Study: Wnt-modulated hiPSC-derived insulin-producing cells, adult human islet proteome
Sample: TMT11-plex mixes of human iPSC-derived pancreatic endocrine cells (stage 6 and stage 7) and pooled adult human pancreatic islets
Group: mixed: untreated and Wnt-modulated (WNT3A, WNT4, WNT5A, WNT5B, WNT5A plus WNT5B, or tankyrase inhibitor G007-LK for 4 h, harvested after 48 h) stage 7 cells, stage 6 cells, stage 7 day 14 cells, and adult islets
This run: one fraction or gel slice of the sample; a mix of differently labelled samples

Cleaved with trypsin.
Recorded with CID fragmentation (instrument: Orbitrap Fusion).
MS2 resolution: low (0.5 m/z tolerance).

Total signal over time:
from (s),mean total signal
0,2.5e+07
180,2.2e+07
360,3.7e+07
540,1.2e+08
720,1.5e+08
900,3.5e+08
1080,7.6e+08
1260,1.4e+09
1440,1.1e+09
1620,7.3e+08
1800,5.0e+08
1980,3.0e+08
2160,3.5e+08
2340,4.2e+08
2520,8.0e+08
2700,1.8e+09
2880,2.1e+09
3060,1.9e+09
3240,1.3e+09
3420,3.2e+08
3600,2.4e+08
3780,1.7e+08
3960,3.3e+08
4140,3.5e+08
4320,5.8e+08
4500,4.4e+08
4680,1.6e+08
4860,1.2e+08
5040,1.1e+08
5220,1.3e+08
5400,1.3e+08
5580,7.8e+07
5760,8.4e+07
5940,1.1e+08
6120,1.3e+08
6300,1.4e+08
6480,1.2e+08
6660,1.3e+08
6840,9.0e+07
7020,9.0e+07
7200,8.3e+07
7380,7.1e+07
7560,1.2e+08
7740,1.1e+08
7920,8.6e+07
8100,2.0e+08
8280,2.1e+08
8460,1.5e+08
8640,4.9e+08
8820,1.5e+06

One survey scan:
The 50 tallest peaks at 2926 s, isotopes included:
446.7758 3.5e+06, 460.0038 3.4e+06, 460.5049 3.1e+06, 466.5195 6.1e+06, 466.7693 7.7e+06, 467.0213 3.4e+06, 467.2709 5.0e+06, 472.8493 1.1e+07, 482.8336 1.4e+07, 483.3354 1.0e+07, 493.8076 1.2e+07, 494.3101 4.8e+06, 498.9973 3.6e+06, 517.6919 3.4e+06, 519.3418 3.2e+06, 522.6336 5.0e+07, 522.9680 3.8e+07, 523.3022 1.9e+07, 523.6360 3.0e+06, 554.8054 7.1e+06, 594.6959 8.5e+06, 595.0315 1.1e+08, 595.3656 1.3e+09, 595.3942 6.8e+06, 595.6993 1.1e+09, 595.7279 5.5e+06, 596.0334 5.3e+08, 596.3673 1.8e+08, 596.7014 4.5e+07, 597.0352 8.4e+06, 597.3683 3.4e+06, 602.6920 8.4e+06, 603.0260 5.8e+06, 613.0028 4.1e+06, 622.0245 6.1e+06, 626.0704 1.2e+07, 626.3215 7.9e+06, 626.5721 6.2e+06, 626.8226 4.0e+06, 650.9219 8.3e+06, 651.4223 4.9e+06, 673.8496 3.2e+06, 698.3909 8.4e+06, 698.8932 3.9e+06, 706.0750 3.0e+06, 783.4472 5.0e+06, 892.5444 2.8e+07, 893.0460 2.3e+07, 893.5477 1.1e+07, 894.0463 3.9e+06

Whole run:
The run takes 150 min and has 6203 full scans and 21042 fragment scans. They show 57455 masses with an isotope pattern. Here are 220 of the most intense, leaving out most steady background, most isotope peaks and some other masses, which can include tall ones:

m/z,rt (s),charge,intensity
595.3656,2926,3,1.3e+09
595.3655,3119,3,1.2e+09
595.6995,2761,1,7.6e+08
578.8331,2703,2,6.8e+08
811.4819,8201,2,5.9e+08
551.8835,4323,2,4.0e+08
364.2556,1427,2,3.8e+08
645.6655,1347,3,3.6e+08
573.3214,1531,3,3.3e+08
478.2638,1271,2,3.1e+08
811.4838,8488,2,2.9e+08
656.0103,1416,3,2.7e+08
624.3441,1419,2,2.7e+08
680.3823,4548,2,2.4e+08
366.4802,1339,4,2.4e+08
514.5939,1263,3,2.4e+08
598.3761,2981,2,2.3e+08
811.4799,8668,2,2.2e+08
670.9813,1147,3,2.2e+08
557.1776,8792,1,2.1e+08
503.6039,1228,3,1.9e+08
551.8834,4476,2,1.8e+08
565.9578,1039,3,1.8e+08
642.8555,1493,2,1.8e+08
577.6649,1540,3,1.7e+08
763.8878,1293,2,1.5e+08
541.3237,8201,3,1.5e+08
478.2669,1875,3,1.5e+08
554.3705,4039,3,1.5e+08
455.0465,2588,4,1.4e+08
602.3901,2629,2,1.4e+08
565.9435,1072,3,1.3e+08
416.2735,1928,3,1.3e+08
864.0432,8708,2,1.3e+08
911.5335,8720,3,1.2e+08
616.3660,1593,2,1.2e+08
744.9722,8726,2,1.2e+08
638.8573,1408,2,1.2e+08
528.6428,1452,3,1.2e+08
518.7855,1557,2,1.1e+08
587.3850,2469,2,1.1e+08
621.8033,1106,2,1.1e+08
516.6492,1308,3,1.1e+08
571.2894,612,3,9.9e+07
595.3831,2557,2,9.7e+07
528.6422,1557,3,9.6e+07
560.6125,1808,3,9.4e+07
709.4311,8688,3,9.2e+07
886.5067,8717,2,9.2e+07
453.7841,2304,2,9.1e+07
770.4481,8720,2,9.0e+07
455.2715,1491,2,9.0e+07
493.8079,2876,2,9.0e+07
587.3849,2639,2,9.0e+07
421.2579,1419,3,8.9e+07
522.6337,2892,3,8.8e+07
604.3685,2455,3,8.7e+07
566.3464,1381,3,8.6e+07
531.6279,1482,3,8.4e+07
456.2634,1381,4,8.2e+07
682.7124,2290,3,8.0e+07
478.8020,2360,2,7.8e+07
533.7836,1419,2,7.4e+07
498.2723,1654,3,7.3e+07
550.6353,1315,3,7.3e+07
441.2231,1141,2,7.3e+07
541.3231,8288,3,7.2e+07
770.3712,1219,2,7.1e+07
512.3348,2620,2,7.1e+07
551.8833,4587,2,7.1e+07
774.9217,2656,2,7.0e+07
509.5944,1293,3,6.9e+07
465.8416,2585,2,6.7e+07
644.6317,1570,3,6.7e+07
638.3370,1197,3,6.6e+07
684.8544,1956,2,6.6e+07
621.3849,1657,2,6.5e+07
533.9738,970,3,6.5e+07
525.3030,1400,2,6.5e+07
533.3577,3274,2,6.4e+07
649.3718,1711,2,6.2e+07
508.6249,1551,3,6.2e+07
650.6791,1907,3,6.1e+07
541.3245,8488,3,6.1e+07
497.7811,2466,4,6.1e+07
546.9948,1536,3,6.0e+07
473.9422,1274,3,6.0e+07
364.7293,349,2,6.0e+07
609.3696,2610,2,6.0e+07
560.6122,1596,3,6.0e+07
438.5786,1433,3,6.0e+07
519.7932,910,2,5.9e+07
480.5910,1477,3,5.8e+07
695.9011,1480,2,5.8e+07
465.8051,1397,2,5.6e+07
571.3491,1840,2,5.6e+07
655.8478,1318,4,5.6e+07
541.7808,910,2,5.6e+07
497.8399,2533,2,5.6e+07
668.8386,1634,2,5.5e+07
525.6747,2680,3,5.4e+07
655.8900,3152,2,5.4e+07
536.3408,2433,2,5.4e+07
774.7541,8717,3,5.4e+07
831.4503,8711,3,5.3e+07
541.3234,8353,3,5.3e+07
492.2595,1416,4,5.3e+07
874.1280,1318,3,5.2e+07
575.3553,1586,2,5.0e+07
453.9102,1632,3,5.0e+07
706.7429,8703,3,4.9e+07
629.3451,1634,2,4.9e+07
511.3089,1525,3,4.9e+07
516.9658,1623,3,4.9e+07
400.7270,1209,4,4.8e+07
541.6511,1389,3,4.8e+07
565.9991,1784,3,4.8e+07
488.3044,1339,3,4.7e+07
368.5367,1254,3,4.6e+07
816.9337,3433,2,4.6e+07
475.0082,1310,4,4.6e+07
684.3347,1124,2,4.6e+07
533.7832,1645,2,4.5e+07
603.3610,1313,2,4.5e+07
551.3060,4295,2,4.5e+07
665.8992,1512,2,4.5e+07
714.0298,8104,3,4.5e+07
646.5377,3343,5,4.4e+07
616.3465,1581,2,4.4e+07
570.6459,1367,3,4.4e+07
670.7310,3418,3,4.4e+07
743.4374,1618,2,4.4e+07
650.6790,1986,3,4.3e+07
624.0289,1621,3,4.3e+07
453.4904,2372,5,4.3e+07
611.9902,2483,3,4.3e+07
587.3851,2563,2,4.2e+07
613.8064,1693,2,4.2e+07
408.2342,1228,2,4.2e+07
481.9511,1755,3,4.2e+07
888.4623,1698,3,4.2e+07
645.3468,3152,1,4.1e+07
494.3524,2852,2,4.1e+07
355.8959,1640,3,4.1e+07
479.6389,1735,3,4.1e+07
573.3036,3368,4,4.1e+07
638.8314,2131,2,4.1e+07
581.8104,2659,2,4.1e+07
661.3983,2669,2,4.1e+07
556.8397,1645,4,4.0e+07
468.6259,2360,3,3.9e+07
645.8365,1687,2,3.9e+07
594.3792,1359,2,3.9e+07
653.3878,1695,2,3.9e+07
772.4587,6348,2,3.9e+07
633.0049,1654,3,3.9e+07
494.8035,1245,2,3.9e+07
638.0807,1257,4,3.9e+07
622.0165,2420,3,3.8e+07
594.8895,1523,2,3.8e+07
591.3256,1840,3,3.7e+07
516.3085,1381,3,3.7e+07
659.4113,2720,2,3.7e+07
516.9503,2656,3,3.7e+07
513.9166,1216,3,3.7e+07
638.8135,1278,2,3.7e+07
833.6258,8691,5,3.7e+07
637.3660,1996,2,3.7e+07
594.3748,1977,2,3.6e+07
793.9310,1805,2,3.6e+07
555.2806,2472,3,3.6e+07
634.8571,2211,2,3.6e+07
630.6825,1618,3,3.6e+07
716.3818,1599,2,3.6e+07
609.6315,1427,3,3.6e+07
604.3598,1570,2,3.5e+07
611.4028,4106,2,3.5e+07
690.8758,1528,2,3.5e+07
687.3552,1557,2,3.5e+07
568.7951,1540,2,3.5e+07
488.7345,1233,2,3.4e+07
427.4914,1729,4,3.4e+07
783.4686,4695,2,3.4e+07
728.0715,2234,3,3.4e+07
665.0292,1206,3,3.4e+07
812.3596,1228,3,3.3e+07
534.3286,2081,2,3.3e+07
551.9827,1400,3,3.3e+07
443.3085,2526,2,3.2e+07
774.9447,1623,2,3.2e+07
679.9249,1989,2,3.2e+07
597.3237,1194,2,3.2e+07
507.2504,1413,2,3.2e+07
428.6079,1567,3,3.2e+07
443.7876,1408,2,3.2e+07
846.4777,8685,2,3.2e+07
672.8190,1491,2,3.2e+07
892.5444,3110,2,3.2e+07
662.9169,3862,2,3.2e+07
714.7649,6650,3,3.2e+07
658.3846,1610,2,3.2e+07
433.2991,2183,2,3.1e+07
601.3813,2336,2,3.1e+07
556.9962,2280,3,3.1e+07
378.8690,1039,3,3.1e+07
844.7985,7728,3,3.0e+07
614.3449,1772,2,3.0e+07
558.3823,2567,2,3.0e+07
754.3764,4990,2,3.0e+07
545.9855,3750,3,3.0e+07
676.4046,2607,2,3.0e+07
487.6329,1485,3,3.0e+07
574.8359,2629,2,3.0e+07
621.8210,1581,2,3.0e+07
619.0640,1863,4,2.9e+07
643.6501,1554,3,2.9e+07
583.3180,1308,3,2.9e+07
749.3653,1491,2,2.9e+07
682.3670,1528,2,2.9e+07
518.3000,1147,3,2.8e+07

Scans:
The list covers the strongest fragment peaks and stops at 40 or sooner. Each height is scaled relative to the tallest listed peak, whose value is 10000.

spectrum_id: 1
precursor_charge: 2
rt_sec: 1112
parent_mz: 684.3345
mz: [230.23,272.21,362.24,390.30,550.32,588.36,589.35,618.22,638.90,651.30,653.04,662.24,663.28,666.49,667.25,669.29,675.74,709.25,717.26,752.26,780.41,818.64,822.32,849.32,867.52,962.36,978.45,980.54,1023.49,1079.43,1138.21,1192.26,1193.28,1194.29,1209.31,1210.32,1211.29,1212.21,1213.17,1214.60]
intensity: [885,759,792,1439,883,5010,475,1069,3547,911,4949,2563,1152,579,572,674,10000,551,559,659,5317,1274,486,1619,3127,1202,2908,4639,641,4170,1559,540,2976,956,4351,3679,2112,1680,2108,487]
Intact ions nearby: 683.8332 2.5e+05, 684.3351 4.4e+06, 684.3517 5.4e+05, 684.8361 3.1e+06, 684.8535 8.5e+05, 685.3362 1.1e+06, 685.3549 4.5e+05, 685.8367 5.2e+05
Matched peaks:
y5	588.36
y6	717.26
y7	818.64
y8	978.45
b1	390.30
b2	550.32
b3	651.30
b4	780.41
b5	867.52
b6	980.54
b7	1079.43
y2-NH3	272.21
b5-H2O	849.32
b6-H2O	962.36
a1	362.24
a4	752.26
p-H2O^2	675.74
y5 13C	589.35
Interpretation: (+229.16)-C(+57.02)C(+57.02)TESLVNR (confident, 99%)
Protein: Albumin (ALB, P02769, Bos taurus), a common contaminant

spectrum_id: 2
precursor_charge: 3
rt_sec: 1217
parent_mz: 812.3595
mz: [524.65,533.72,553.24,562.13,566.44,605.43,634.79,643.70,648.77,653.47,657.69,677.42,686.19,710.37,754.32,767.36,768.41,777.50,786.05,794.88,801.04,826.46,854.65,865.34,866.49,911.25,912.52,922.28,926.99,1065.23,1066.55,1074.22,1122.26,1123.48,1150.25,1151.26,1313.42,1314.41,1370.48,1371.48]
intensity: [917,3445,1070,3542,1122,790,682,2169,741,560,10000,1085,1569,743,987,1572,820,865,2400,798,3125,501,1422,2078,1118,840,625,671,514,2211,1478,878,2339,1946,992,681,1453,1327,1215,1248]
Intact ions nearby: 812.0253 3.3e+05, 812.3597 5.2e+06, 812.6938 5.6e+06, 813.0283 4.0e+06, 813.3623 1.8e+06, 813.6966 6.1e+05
Matched peaks:
y8	710.37
y9	767.36
y11	911.25
y13	1065.23
y13^2	533.72
y14^2	562.13
y15^2	643.70
y19^2	786.05
b4	605.43
b6	865.34
b7	922.28
b10	1150.25
b11	1313.42
b11^2	657.69
b12	1370.48
b12^2	686.19
b22^2	1074.22
y9 13C	768.41
b6 13C	866.49
b10 13C	1151.26
b11 13C	1314.41
b12 13C	1371.48
Interpretation: (+229.16)-NM(+15.99)GGPYGGGNYGPGGSGGSGGYGGR (confident, 99%)
Protein: Heterogeneous nuclear ribonucleoproteins A2/B1 (HNRNPA2B1, P22626)

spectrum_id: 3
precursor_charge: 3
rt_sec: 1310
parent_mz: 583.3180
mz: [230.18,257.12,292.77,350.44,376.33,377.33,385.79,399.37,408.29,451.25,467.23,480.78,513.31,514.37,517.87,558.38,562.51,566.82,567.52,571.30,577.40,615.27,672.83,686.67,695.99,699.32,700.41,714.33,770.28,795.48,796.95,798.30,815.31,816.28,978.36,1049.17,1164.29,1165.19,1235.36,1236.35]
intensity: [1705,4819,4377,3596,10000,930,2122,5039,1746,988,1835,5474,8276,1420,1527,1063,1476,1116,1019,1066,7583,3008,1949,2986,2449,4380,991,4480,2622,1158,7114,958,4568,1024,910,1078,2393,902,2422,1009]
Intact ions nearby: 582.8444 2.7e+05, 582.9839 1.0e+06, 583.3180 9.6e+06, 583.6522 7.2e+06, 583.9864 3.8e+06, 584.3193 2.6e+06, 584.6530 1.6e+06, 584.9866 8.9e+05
Matched peaks:
y1	376.33
y2	513.31
y2^2	257.12
y3^2	292.77
y4	699.32
y4^2	350.44
y5	770.28
y5^2	385.79
y6^2	467.23
y7^2	517.87
y8^2	567.52
y11^2	695.99
b4	615.27
b5	714.33
b6	815.31
b6^2	408.29
b7	978.36
b9	1164.29
b10	1235.36
y8-H2O^2	558.38
b6-H2O^2	399.37
b7-H2O^2	480.78
p-H2O^3	577.40
y1 13C	377.33
y2 13C	514.37
y4 13C	700.41
b6 13C	816.28
b9 13C	1165.19
b10 13C	1236.35
Interpretation: (+229.16)-QAGEVTYADAHK(+229.16) (confident, 99%)
Protein: Serine/arginine-rich splicing factor 6 (SRSF6, Q13247) (or a close relative)

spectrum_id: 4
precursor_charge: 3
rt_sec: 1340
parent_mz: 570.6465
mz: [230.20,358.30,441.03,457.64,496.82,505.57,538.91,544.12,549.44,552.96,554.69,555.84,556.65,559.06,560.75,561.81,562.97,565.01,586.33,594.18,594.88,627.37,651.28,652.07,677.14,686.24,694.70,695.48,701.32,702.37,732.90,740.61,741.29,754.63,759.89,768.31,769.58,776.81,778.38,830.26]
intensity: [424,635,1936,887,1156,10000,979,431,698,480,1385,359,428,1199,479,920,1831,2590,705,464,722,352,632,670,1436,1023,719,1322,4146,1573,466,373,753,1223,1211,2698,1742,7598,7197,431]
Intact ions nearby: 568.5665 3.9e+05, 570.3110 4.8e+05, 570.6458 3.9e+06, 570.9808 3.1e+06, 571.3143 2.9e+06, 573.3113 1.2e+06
Matched peaks:
y5^2	441.03
y6^2	505.57
y7^2	562.97
y8^2	627.37
y9^2	677.14
b1	358.30
b3	586.33
b4	701.32
b5	830.26
b7^2	651.28
b9^2	768.31
b9-NH3^2 or b9-H2O^2	759.89
p-H2O^3	565.01
b4 13C	702.37
Interpretation: (+229.16)-QVEDEK(+229.16)NSFR (confident, 99%)
Protein: Myosin-9 (MYH9, P35579)

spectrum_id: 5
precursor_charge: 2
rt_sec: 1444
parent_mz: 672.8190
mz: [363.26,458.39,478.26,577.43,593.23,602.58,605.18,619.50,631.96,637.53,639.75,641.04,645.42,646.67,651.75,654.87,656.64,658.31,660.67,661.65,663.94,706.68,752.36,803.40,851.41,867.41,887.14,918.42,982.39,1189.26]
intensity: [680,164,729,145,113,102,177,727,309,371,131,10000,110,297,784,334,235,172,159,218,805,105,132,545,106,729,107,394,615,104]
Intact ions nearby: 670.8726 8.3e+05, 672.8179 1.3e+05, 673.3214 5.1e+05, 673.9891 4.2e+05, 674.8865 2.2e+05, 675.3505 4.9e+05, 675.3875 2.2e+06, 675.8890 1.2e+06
Matched peaks:
y3	363.26
y4	478.26
b4	752.36
b5	867.41
b6	982.39
p-H2O^2	663.94
Interpretation: (+229.16)-VEFM(+15.99)DDTSR (confident, 99%)
Protein: Small ribosomal subunit protein eS28 (RPS28, P62857)

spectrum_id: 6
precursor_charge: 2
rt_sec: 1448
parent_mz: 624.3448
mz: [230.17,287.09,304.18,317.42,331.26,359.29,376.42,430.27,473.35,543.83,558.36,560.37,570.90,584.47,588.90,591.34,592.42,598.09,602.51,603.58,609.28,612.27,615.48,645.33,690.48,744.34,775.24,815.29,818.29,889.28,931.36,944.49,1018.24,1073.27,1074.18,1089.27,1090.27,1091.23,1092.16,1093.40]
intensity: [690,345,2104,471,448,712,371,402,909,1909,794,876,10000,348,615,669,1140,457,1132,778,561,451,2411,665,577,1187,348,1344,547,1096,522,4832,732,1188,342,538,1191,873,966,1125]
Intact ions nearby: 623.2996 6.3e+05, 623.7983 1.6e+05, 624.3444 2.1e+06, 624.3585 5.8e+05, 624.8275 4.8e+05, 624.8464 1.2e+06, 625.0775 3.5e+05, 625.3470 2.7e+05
Matched peaks:
y2	304.18
y6	690.48
y7	818.29
y8	931.36
b2	430.27
b3	558.36
b4	645.33
b5	744.34
b6	815.29
b7	944.49
y2-NH3	287.09
p-H2O^2	615.48
Interpretation: (+229.16)-SLQSVAEER (confident, 99%)
Protein: Large ribosomal subunit protein eL15 (RPL15, P61313)

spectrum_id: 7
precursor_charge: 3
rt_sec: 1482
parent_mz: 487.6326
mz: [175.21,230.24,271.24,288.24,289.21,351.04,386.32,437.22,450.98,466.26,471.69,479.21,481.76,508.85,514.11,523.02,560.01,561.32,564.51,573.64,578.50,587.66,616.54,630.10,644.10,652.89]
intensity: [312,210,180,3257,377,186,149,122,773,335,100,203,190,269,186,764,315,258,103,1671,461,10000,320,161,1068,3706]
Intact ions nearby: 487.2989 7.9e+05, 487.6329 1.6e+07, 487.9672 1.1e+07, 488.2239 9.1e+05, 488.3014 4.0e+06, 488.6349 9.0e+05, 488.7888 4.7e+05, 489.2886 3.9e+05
Matched peaks:
y1	175.21
y2	288.24
y5	561.32
y8^2	560.01
b4^2	450.98
b5^2	479.21
b6^2	523.02
b7^2	587.66
b8^2	644.10
b7-H2O^2	578.50
Interpretation: (+229.16)-LK(+229.16)AEGSEIR (confident, 99%)
Protein: Protein disulfide-isomerase (P4HB, P07237)

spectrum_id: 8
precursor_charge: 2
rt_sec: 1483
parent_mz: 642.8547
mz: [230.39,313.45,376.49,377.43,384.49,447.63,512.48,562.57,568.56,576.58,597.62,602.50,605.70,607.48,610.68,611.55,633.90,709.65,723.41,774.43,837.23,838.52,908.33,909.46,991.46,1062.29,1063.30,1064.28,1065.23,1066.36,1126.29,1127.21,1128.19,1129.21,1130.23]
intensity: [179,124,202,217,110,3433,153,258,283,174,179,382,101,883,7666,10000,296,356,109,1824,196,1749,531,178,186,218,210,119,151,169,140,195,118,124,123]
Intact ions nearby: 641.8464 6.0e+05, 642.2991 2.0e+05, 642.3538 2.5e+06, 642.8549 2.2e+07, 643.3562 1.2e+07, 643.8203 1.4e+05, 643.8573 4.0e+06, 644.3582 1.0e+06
Matched peaks:
y1	376.49
y2	447.63
y3	562.57
y4	709.65
b1	377.43
b5	838.52
p-H2O^2	633.90
Interpretation: (+229.16)-M(+15.99)AQFDAK(+229.16) (confident, 99%)
Protein: Elongation factor 1-gamma (EEF1G, P26641)

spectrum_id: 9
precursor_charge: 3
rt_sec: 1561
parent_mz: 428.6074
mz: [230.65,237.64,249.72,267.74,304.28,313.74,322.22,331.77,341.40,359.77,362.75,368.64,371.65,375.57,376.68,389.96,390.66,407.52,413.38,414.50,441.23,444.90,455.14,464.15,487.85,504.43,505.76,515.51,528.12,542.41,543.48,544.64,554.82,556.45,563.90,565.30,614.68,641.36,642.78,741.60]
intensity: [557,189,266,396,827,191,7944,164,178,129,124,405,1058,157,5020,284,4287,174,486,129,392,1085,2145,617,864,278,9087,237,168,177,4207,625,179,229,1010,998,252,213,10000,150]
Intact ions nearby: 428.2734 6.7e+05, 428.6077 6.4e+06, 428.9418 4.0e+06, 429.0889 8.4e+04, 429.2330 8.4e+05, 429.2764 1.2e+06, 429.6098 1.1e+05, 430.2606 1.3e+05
Matched peaks:
y1	376.68
y2	505.76
y4^2	371.65
b3	543.48
b4^2	322.22
b5^2	390.66
b6^2	455.14
y3 or b4	642.78
b3 13C	544.64
Interpretation: (+229.16)-TLVVHEK(+229.16) (leaning, 80%)
Protein: Superoxide dismutase [Cu-Zn] (SOD1, P00441), if the peptide is right

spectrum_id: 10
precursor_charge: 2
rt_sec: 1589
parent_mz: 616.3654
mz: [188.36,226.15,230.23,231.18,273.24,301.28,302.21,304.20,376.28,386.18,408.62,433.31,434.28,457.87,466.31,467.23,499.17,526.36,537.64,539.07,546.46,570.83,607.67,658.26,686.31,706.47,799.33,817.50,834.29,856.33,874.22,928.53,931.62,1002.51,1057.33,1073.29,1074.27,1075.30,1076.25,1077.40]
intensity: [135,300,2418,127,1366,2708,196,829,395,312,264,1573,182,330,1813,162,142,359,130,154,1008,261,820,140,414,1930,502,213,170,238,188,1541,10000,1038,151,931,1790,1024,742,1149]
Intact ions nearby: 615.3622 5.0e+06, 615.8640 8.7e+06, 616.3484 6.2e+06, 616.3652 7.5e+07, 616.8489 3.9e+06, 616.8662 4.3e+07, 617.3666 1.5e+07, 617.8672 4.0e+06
Matched peaks:
y1	376.28
y2	433.31
y3	546.46
y4	706.47
y6	931.62
y6^2	466.31
b1	301.28
b3	526.36
b4	686.31
b5	799.33
y5-NH3	817.50
a1	273.24
p-H2O^2	607.67
y2 13C	434.28
Interpretation: (+229.16)-APQC(+57.02)LGK(+229.16) (confident, 99%)
Protein: Heterogeneous nuclear ribonucleoprotein U (HNRNPU, Q00839)

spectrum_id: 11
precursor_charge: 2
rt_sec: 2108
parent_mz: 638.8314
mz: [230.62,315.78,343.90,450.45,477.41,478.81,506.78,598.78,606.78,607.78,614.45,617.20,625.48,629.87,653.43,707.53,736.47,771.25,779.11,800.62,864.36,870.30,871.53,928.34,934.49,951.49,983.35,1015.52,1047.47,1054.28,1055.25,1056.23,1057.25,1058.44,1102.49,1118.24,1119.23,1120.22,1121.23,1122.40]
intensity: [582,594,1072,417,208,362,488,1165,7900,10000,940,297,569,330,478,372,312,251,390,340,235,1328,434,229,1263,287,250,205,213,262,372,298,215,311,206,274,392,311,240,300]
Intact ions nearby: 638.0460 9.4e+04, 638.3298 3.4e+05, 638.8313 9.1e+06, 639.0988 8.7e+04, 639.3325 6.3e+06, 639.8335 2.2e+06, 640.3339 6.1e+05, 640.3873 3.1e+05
Matched peaks:
y5	477.41
y8	934.49
b3	653.43
b4	800.62
b5	871.53
b7	1015.52
b8	1102.49
a3	625.48
p-H2O^2	629.87
Interpretation: (+229.16)-IYFM(+15.99)AGSSR (confident, 99%)
Protein: Endoplasmin (HSP90B1, P14625)

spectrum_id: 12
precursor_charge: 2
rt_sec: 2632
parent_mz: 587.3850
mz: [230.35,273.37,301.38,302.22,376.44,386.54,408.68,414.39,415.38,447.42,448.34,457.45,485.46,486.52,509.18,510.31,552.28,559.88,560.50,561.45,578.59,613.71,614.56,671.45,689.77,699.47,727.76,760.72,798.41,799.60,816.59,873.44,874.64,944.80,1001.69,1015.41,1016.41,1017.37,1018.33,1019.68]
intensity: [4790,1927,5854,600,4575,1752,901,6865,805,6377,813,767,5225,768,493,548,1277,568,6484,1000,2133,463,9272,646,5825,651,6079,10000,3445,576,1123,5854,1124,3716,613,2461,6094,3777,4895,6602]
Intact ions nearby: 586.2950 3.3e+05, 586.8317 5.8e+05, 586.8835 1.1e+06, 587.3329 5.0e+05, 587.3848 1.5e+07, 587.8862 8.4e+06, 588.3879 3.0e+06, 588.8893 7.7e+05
Matched peaks:
y1	376.44
y2	447.42
y3	560.50
y4	689.77
y5	760.72
b1	301.38
b2	414.39
b3	485.46
b4	614.56
y4-H2O	671.45
a1	273.37
a2	386.54
a3	457.45
p-H2O^2	578.59
b2 13C	415.38
y2 13C	448.34
b3 13C	486.52
y3 13C	561.45
Interpretation: (+229.16)-ALAEIAK(+229.16) (tentative, 50%); or (+229.16)-ALAELAK(+229.16) (tentative, 50%)
I/L variants: identical fragment masses.
Protein: Splicing factor, proline- and glutamine-rich (SFPQ, P23246) (or a close relative)

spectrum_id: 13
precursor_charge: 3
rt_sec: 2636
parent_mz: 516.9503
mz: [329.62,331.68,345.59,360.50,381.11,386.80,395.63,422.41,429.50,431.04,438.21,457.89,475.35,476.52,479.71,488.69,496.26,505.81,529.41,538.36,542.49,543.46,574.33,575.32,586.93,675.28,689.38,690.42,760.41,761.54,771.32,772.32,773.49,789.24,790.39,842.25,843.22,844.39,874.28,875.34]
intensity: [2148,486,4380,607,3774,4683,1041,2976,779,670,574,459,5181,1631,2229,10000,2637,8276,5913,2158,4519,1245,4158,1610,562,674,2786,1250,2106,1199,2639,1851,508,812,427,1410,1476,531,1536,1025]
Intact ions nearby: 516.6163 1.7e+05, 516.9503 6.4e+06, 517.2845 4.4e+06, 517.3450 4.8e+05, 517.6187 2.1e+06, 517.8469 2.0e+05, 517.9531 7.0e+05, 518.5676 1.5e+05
Matched peaks:
y4	475.35
y5	574.33
y6	675.28
y7	789.24
y7^2	395.63
y8^2	431.04
b3	542.49
b4	689.38
b5	760.41
b7^2	488.69
y4 13C	476.52
b3 13C	543.46
y5 13C	575.32
b4 13C	690.42
b5 13C	761.54
y7 13C	790.39
Interpretation: (+229.16)-AQIFANTVDNAR (confident, 99%)
Protein: Keratin, type I cytoskeletal 18 (KRT18, P05783) (or a close relative)

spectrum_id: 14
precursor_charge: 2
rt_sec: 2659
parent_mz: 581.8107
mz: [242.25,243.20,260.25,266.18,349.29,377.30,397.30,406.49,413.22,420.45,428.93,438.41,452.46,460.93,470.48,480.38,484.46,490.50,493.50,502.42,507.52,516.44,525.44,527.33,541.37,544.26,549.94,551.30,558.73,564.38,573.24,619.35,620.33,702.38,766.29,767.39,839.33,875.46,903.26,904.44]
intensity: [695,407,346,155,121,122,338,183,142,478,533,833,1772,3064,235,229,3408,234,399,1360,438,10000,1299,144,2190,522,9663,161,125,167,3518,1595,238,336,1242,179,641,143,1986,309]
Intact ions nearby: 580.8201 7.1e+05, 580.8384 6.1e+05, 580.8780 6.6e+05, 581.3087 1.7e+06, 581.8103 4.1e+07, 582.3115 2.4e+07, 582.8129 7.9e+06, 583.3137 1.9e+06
Matched peaks:
y2	260.25
y3	397.30
y4	544.26
b2	490.50
b3	619.35
b4	766.29
b5	903.26
b5^2	452.46
b6^2	516.44
y2-H2O	242.25
p-H2O^2	573.24
b3 13C	620.33
b4 13C	767.39
b5 13C	904.44
Interpretation: (+229.16)-FLEM(+15.99)HQL (confident, 99%)
Protein: Phosphoserine aminotransferase (PSAT1, Q9Y617)

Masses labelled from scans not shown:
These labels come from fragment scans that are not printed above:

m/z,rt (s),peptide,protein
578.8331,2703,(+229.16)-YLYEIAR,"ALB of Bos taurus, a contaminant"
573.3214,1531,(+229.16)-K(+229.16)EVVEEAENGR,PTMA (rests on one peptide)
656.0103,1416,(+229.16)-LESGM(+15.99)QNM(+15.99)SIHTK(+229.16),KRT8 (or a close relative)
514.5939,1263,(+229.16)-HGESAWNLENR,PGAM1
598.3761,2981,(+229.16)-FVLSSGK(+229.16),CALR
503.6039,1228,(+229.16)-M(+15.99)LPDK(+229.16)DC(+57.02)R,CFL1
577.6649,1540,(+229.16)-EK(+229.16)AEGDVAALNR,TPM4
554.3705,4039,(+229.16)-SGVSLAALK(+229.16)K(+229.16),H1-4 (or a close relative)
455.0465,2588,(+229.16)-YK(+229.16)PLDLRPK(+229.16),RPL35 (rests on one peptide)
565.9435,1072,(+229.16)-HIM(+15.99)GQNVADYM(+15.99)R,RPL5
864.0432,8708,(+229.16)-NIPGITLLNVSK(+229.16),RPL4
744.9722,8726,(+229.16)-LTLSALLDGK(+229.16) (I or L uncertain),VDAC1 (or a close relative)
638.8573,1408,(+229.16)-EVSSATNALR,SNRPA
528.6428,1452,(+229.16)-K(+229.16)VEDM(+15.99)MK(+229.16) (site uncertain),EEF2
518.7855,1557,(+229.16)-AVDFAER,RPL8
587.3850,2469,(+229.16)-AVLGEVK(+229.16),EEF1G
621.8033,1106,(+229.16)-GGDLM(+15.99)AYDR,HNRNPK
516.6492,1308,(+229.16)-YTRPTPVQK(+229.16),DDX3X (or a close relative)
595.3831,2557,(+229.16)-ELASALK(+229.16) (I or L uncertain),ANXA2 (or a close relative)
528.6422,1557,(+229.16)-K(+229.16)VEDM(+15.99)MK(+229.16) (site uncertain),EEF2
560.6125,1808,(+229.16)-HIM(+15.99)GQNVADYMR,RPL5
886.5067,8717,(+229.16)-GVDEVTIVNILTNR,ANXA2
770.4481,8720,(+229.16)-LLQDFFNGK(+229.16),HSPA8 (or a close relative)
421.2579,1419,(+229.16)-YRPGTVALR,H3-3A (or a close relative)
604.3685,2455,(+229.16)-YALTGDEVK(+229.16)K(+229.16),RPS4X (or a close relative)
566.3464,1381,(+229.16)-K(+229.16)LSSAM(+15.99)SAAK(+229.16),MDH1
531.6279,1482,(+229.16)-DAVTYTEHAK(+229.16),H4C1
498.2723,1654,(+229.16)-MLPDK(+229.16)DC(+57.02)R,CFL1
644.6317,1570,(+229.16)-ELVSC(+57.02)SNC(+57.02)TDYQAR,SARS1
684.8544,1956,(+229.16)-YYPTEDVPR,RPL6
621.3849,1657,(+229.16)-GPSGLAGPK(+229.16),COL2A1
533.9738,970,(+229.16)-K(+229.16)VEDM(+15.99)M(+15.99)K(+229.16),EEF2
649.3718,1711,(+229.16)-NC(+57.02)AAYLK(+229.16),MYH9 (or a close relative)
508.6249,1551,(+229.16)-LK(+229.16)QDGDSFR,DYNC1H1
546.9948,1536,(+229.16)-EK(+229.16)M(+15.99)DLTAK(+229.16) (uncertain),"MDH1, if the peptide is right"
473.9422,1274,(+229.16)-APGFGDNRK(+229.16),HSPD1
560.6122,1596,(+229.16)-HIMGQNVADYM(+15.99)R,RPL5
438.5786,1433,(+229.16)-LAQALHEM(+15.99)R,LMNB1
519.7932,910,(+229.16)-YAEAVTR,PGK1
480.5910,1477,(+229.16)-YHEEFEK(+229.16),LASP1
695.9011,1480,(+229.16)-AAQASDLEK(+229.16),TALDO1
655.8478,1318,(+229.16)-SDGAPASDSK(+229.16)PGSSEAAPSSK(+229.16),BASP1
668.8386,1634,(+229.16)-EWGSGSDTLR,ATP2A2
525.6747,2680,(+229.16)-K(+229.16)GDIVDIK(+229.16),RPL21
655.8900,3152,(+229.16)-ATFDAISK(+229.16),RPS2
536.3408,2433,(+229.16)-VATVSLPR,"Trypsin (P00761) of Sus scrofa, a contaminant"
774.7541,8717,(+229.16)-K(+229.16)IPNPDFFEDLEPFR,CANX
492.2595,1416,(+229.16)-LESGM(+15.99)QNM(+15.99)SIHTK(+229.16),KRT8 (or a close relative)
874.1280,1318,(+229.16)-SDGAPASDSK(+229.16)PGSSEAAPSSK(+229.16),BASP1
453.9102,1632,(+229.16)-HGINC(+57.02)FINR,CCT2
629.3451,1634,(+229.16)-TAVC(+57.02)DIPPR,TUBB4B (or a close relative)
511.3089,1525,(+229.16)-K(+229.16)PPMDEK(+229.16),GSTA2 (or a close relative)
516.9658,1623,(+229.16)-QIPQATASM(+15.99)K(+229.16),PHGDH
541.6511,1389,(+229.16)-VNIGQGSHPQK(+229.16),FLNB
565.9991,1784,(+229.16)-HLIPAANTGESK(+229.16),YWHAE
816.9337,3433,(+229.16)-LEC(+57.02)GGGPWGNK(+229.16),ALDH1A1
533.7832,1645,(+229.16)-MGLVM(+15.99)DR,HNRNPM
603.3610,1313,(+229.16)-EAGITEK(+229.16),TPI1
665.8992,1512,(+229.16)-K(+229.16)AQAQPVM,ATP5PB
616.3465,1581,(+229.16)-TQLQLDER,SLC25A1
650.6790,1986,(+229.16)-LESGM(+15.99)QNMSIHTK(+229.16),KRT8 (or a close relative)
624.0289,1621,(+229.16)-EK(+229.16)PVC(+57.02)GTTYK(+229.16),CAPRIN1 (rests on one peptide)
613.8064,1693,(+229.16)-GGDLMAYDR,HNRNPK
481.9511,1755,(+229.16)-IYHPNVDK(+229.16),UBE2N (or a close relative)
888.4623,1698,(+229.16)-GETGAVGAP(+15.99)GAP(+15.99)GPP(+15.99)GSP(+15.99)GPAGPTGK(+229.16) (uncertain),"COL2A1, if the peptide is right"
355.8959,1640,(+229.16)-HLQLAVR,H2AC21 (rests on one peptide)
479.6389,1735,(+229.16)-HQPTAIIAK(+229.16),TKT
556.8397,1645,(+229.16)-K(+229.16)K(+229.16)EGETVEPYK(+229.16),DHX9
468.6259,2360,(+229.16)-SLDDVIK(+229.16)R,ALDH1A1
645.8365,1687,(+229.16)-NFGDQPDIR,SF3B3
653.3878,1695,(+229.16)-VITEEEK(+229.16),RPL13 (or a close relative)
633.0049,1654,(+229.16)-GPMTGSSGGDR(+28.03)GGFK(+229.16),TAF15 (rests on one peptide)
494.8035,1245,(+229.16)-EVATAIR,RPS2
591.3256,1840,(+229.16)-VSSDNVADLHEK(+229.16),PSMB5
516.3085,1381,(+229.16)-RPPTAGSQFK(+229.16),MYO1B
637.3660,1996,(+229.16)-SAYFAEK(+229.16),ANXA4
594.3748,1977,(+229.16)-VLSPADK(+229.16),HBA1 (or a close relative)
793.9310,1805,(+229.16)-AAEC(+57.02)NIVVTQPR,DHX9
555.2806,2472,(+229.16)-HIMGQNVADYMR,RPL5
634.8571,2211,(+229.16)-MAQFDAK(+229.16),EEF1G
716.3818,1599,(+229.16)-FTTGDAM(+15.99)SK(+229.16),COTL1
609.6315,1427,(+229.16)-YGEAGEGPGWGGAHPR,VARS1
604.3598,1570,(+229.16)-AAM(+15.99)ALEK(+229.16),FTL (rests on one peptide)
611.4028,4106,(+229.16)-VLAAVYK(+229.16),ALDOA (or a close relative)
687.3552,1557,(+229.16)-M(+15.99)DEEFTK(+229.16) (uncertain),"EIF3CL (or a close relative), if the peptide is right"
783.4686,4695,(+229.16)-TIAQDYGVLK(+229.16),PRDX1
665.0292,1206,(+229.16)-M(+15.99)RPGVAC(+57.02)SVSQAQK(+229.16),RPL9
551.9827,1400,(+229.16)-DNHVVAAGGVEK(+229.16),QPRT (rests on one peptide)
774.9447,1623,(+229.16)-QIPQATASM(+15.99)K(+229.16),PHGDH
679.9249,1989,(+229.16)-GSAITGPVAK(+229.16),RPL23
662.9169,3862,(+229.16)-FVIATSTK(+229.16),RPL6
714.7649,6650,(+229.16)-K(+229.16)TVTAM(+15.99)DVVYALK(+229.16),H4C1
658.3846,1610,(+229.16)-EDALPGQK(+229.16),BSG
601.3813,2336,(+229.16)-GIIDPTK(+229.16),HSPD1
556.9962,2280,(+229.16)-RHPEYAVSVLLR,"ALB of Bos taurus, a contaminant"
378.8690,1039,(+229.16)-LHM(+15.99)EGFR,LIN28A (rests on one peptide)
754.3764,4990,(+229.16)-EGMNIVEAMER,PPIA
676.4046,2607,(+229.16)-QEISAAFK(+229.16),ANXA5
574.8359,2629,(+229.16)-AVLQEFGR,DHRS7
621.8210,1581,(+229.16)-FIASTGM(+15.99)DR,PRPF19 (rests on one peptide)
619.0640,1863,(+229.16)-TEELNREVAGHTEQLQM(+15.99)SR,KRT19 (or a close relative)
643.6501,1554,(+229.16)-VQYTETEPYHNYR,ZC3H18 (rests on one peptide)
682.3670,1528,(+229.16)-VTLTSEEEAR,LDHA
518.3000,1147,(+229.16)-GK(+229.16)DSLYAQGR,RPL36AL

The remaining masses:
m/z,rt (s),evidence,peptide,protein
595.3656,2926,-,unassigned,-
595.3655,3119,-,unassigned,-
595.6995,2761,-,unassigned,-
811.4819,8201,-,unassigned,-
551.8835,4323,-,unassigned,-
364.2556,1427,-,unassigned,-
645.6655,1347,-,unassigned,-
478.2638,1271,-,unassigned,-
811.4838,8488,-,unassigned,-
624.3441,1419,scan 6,(+229.16)-SLQSVAEER,RPL15
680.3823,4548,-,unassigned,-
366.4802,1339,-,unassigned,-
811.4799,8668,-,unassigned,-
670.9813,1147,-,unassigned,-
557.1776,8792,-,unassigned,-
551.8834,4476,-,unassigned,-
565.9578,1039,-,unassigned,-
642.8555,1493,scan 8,(+229.16)-M(+15.99)AQFDAK(+229.16),EEF1G
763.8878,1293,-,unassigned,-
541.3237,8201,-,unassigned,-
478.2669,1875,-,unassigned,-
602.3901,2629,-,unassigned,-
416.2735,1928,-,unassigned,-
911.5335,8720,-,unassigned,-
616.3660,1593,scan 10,(+229.16)-APQC(+57.02)LGK(+229.16),HNRNPU
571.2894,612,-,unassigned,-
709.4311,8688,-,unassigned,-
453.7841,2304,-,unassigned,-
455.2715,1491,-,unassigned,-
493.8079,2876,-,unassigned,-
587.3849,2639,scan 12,(+229.16)-ALAEIAK(+229.16) (I or L uncertain),SFPQ (or a close relative)
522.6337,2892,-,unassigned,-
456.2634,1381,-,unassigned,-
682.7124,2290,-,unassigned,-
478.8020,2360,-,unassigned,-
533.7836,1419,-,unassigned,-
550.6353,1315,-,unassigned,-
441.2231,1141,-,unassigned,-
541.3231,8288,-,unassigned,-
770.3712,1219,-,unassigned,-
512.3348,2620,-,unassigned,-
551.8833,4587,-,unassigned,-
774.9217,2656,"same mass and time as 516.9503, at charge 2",(+229.16)-AQIFANTVDNAR,KRT18 (or a close relative)
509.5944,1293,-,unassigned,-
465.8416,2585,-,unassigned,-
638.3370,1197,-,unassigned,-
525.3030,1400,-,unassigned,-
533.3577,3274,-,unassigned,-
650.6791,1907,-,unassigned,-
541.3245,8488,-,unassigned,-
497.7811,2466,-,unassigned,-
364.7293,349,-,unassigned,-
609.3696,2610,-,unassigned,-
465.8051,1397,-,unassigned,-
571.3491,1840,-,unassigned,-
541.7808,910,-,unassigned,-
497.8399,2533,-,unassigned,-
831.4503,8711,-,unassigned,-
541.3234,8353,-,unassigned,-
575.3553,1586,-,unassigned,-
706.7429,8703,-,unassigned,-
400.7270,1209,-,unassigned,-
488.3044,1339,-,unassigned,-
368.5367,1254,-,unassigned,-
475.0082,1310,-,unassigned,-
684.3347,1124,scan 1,(+229.16)-C(+57.02)C(+57.02)TESLVNR,"ALB of Bos taurus, a contaminant"
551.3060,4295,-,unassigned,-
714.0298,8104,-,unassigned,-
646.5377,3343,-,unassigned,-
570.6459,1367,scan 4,(+229.16)-QVEDEK(+229.16)NSFR,MYH9
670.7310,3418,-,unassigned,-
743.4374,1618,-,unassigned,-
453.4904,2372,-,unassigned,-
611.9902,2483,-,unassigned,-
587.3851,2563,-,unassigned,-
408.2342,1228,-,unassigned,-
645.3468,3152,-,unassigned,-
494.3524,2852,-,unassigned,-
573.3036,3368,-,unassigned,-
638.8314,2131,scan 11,(+229.16)-IYFM(+15.99)AGSSR,HSP90B1
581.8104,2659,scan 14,(+229.16)-FLEM(+15.99)HQL,PSAT1
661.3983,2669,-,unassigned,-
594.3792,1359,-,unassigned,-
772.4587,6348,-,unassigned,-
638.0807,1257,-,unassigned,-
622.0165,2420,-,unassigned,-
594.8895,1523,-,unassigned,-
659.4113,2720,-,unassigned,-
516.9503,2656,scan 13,(+229.16)-AQIFANTVDNAR,KRT18 (or a close relative)
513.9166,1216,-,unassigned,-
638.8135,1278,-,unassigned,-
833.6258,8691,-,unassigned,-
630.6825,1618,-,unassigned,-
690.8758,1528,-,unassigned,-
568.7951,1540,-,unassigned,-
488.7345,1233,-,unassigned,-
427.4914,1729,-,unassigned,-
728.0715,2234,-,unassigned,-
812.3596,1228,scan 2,(+229.16)-NM(+15.99)GGPYGGGNYGPGGSGGSGGYGGR,HNRNPA2B1
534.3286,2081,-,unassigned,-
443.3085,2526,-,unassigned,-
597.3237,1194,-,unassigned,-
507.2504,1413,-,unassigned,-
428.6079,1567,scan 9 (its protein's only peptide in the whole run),(+229.16)-TLVVHEK(+229.16) (uncertain),"SOD1, if the peptide is right (rests on one peptide)"
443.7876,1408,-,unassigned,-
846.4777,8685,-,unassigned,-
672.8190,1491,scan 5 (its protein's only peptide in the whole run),(+229.16)-VEFM(+15.99)DDTSR,RPS28 (rests on one peptide)
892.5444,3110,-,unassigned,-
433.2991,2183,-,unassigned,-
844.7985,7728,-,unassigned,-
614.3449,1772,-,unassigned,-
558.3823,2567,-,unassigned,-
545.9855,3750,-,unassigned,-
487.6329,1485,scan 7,(+229.16)-LK(+229.16)AEGSEIR,P4HB
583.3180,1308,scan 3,(+229.16)-QAGEVTYADAHK(+229.16),SRSF6 (or a close relative)
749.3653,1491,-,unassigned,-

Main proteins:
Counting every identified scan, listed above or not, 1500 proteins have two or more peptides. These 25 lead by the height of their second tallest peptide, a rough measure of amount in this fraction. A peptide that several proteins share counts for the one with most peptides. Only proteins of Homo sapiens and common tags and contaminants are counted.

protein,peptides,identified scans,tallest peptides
"Albumin (ALB, P02769, Bos taurus), a common contaminant",24,41,6.8e+08 3.2e+08 4.6e+07
"Elongation factor 1-gamma (EEF1G, P26641)",6,12,1.8e+08 1.1e+08 7.4e+06
"Annexin A2 (ANXA2, P07355)",6,7,1.1e+08 9.7e+07 9.2e+07
"Heat shock cognate 71 kDa protein (HSPA8, P11142)",9,10,9.3e+07 9.0e+07 4.3e+06
"Histone H4 (H4C1, P62805)",6,62,1.2e+09 8.4e+07 3.2e+07
"Malate dehydrogenase, cytoplasmic (MDH1, P40925)",5,7,8.6e+07 6.0e+07 8.2e+06
"Cytoplasmic dynein 1 heavy chain 1 (DYNC1H1, Q14204)",20,27,6.2e+07 5.2e+07 1.2e+07
"Tubulin beta-4B chain (TUBB4B, P68371) (or a close relative)",12,46,2.1e+08 4.9e+07 2.2e+07
"Myosin-9 (MYH9, P35579)",20,25,6.2e+07 4.4e+07 3.0e+07
"Collagen alpha-1(II) chain (COL2A1, P02458)",10,17,6.5e+07 4.2e+07 3.0e+06
"14-3-3 protein epsilon (YWHAE, P62258)",8,12,4.8e+07 3.9e+07 5.5e+06
"Aldehyde dehydrogenase 1A1 (ALDH1A1, P00352)",7,10,4.6e+07 3.9e+07 1.8e+07
"Small ribosomal subunit protein uS5 (RPS2, P15880)",2,5,5.4e+07 3.9e+07
"ATP-dependent RNA helicase A (DHX9, Q08211)",4,4,4.0e+07 3.6e+07 3.8e+06
"Large ribosomal subunit protein eL6 (RPL6, Q02878)",2,2,6.6e+07 3.2e+07
"60 kDa heat shock protein, mitochondrial (HSPD1, P10809)",13,22,6.0e+07 3.1e+07 2.5e+07
"Keratin, type II cytoskeletal 8 (KRT8, P05787)",15,39,2.7e+08 2.8e+07 1.1e+07
"Calmodulin-1 (CALM1, P0DP23)",5,18,7.4e+07 2.7e+07 1.1e+07
"Peptidyl-prolyl cis-trans isomerase A (PPIA, P62937)",4,15,7.1e+07 2.7e+07 3.3e+05
"Heterogeneous nuclear ribonucleoprotein M (HNRNPM, P52272)",7,13,4.5e+07 2.7e+07 2.0e+06
"Non-selective voltage-gated ion channel VDAC1 (VDAC1, P21796)",6,8,1.2e+08 2.7e+07 3.7e+05
"Tubulin alpha-1A chain (TUBA1A, Q71U36) (or a close relative)",13,16,3.5e+07 2.3e+07 5.4e+06
"Tropomyosin alpha-4 chain (TPM4, P67936)",6,8,1.7e+08 2.1e+07 1.4e+06
"ATP synthase peripheral stalk subunit OSCP, mitochondrial (ATP5PO, P48047)",3,5,2.5e+07 2.0e+07 4.0e+06
"Tricarboxylate transport protein, mitochondrial (SLC25A1, P53007)",4,4,4.4e+07 2.0e+07 2.6e+05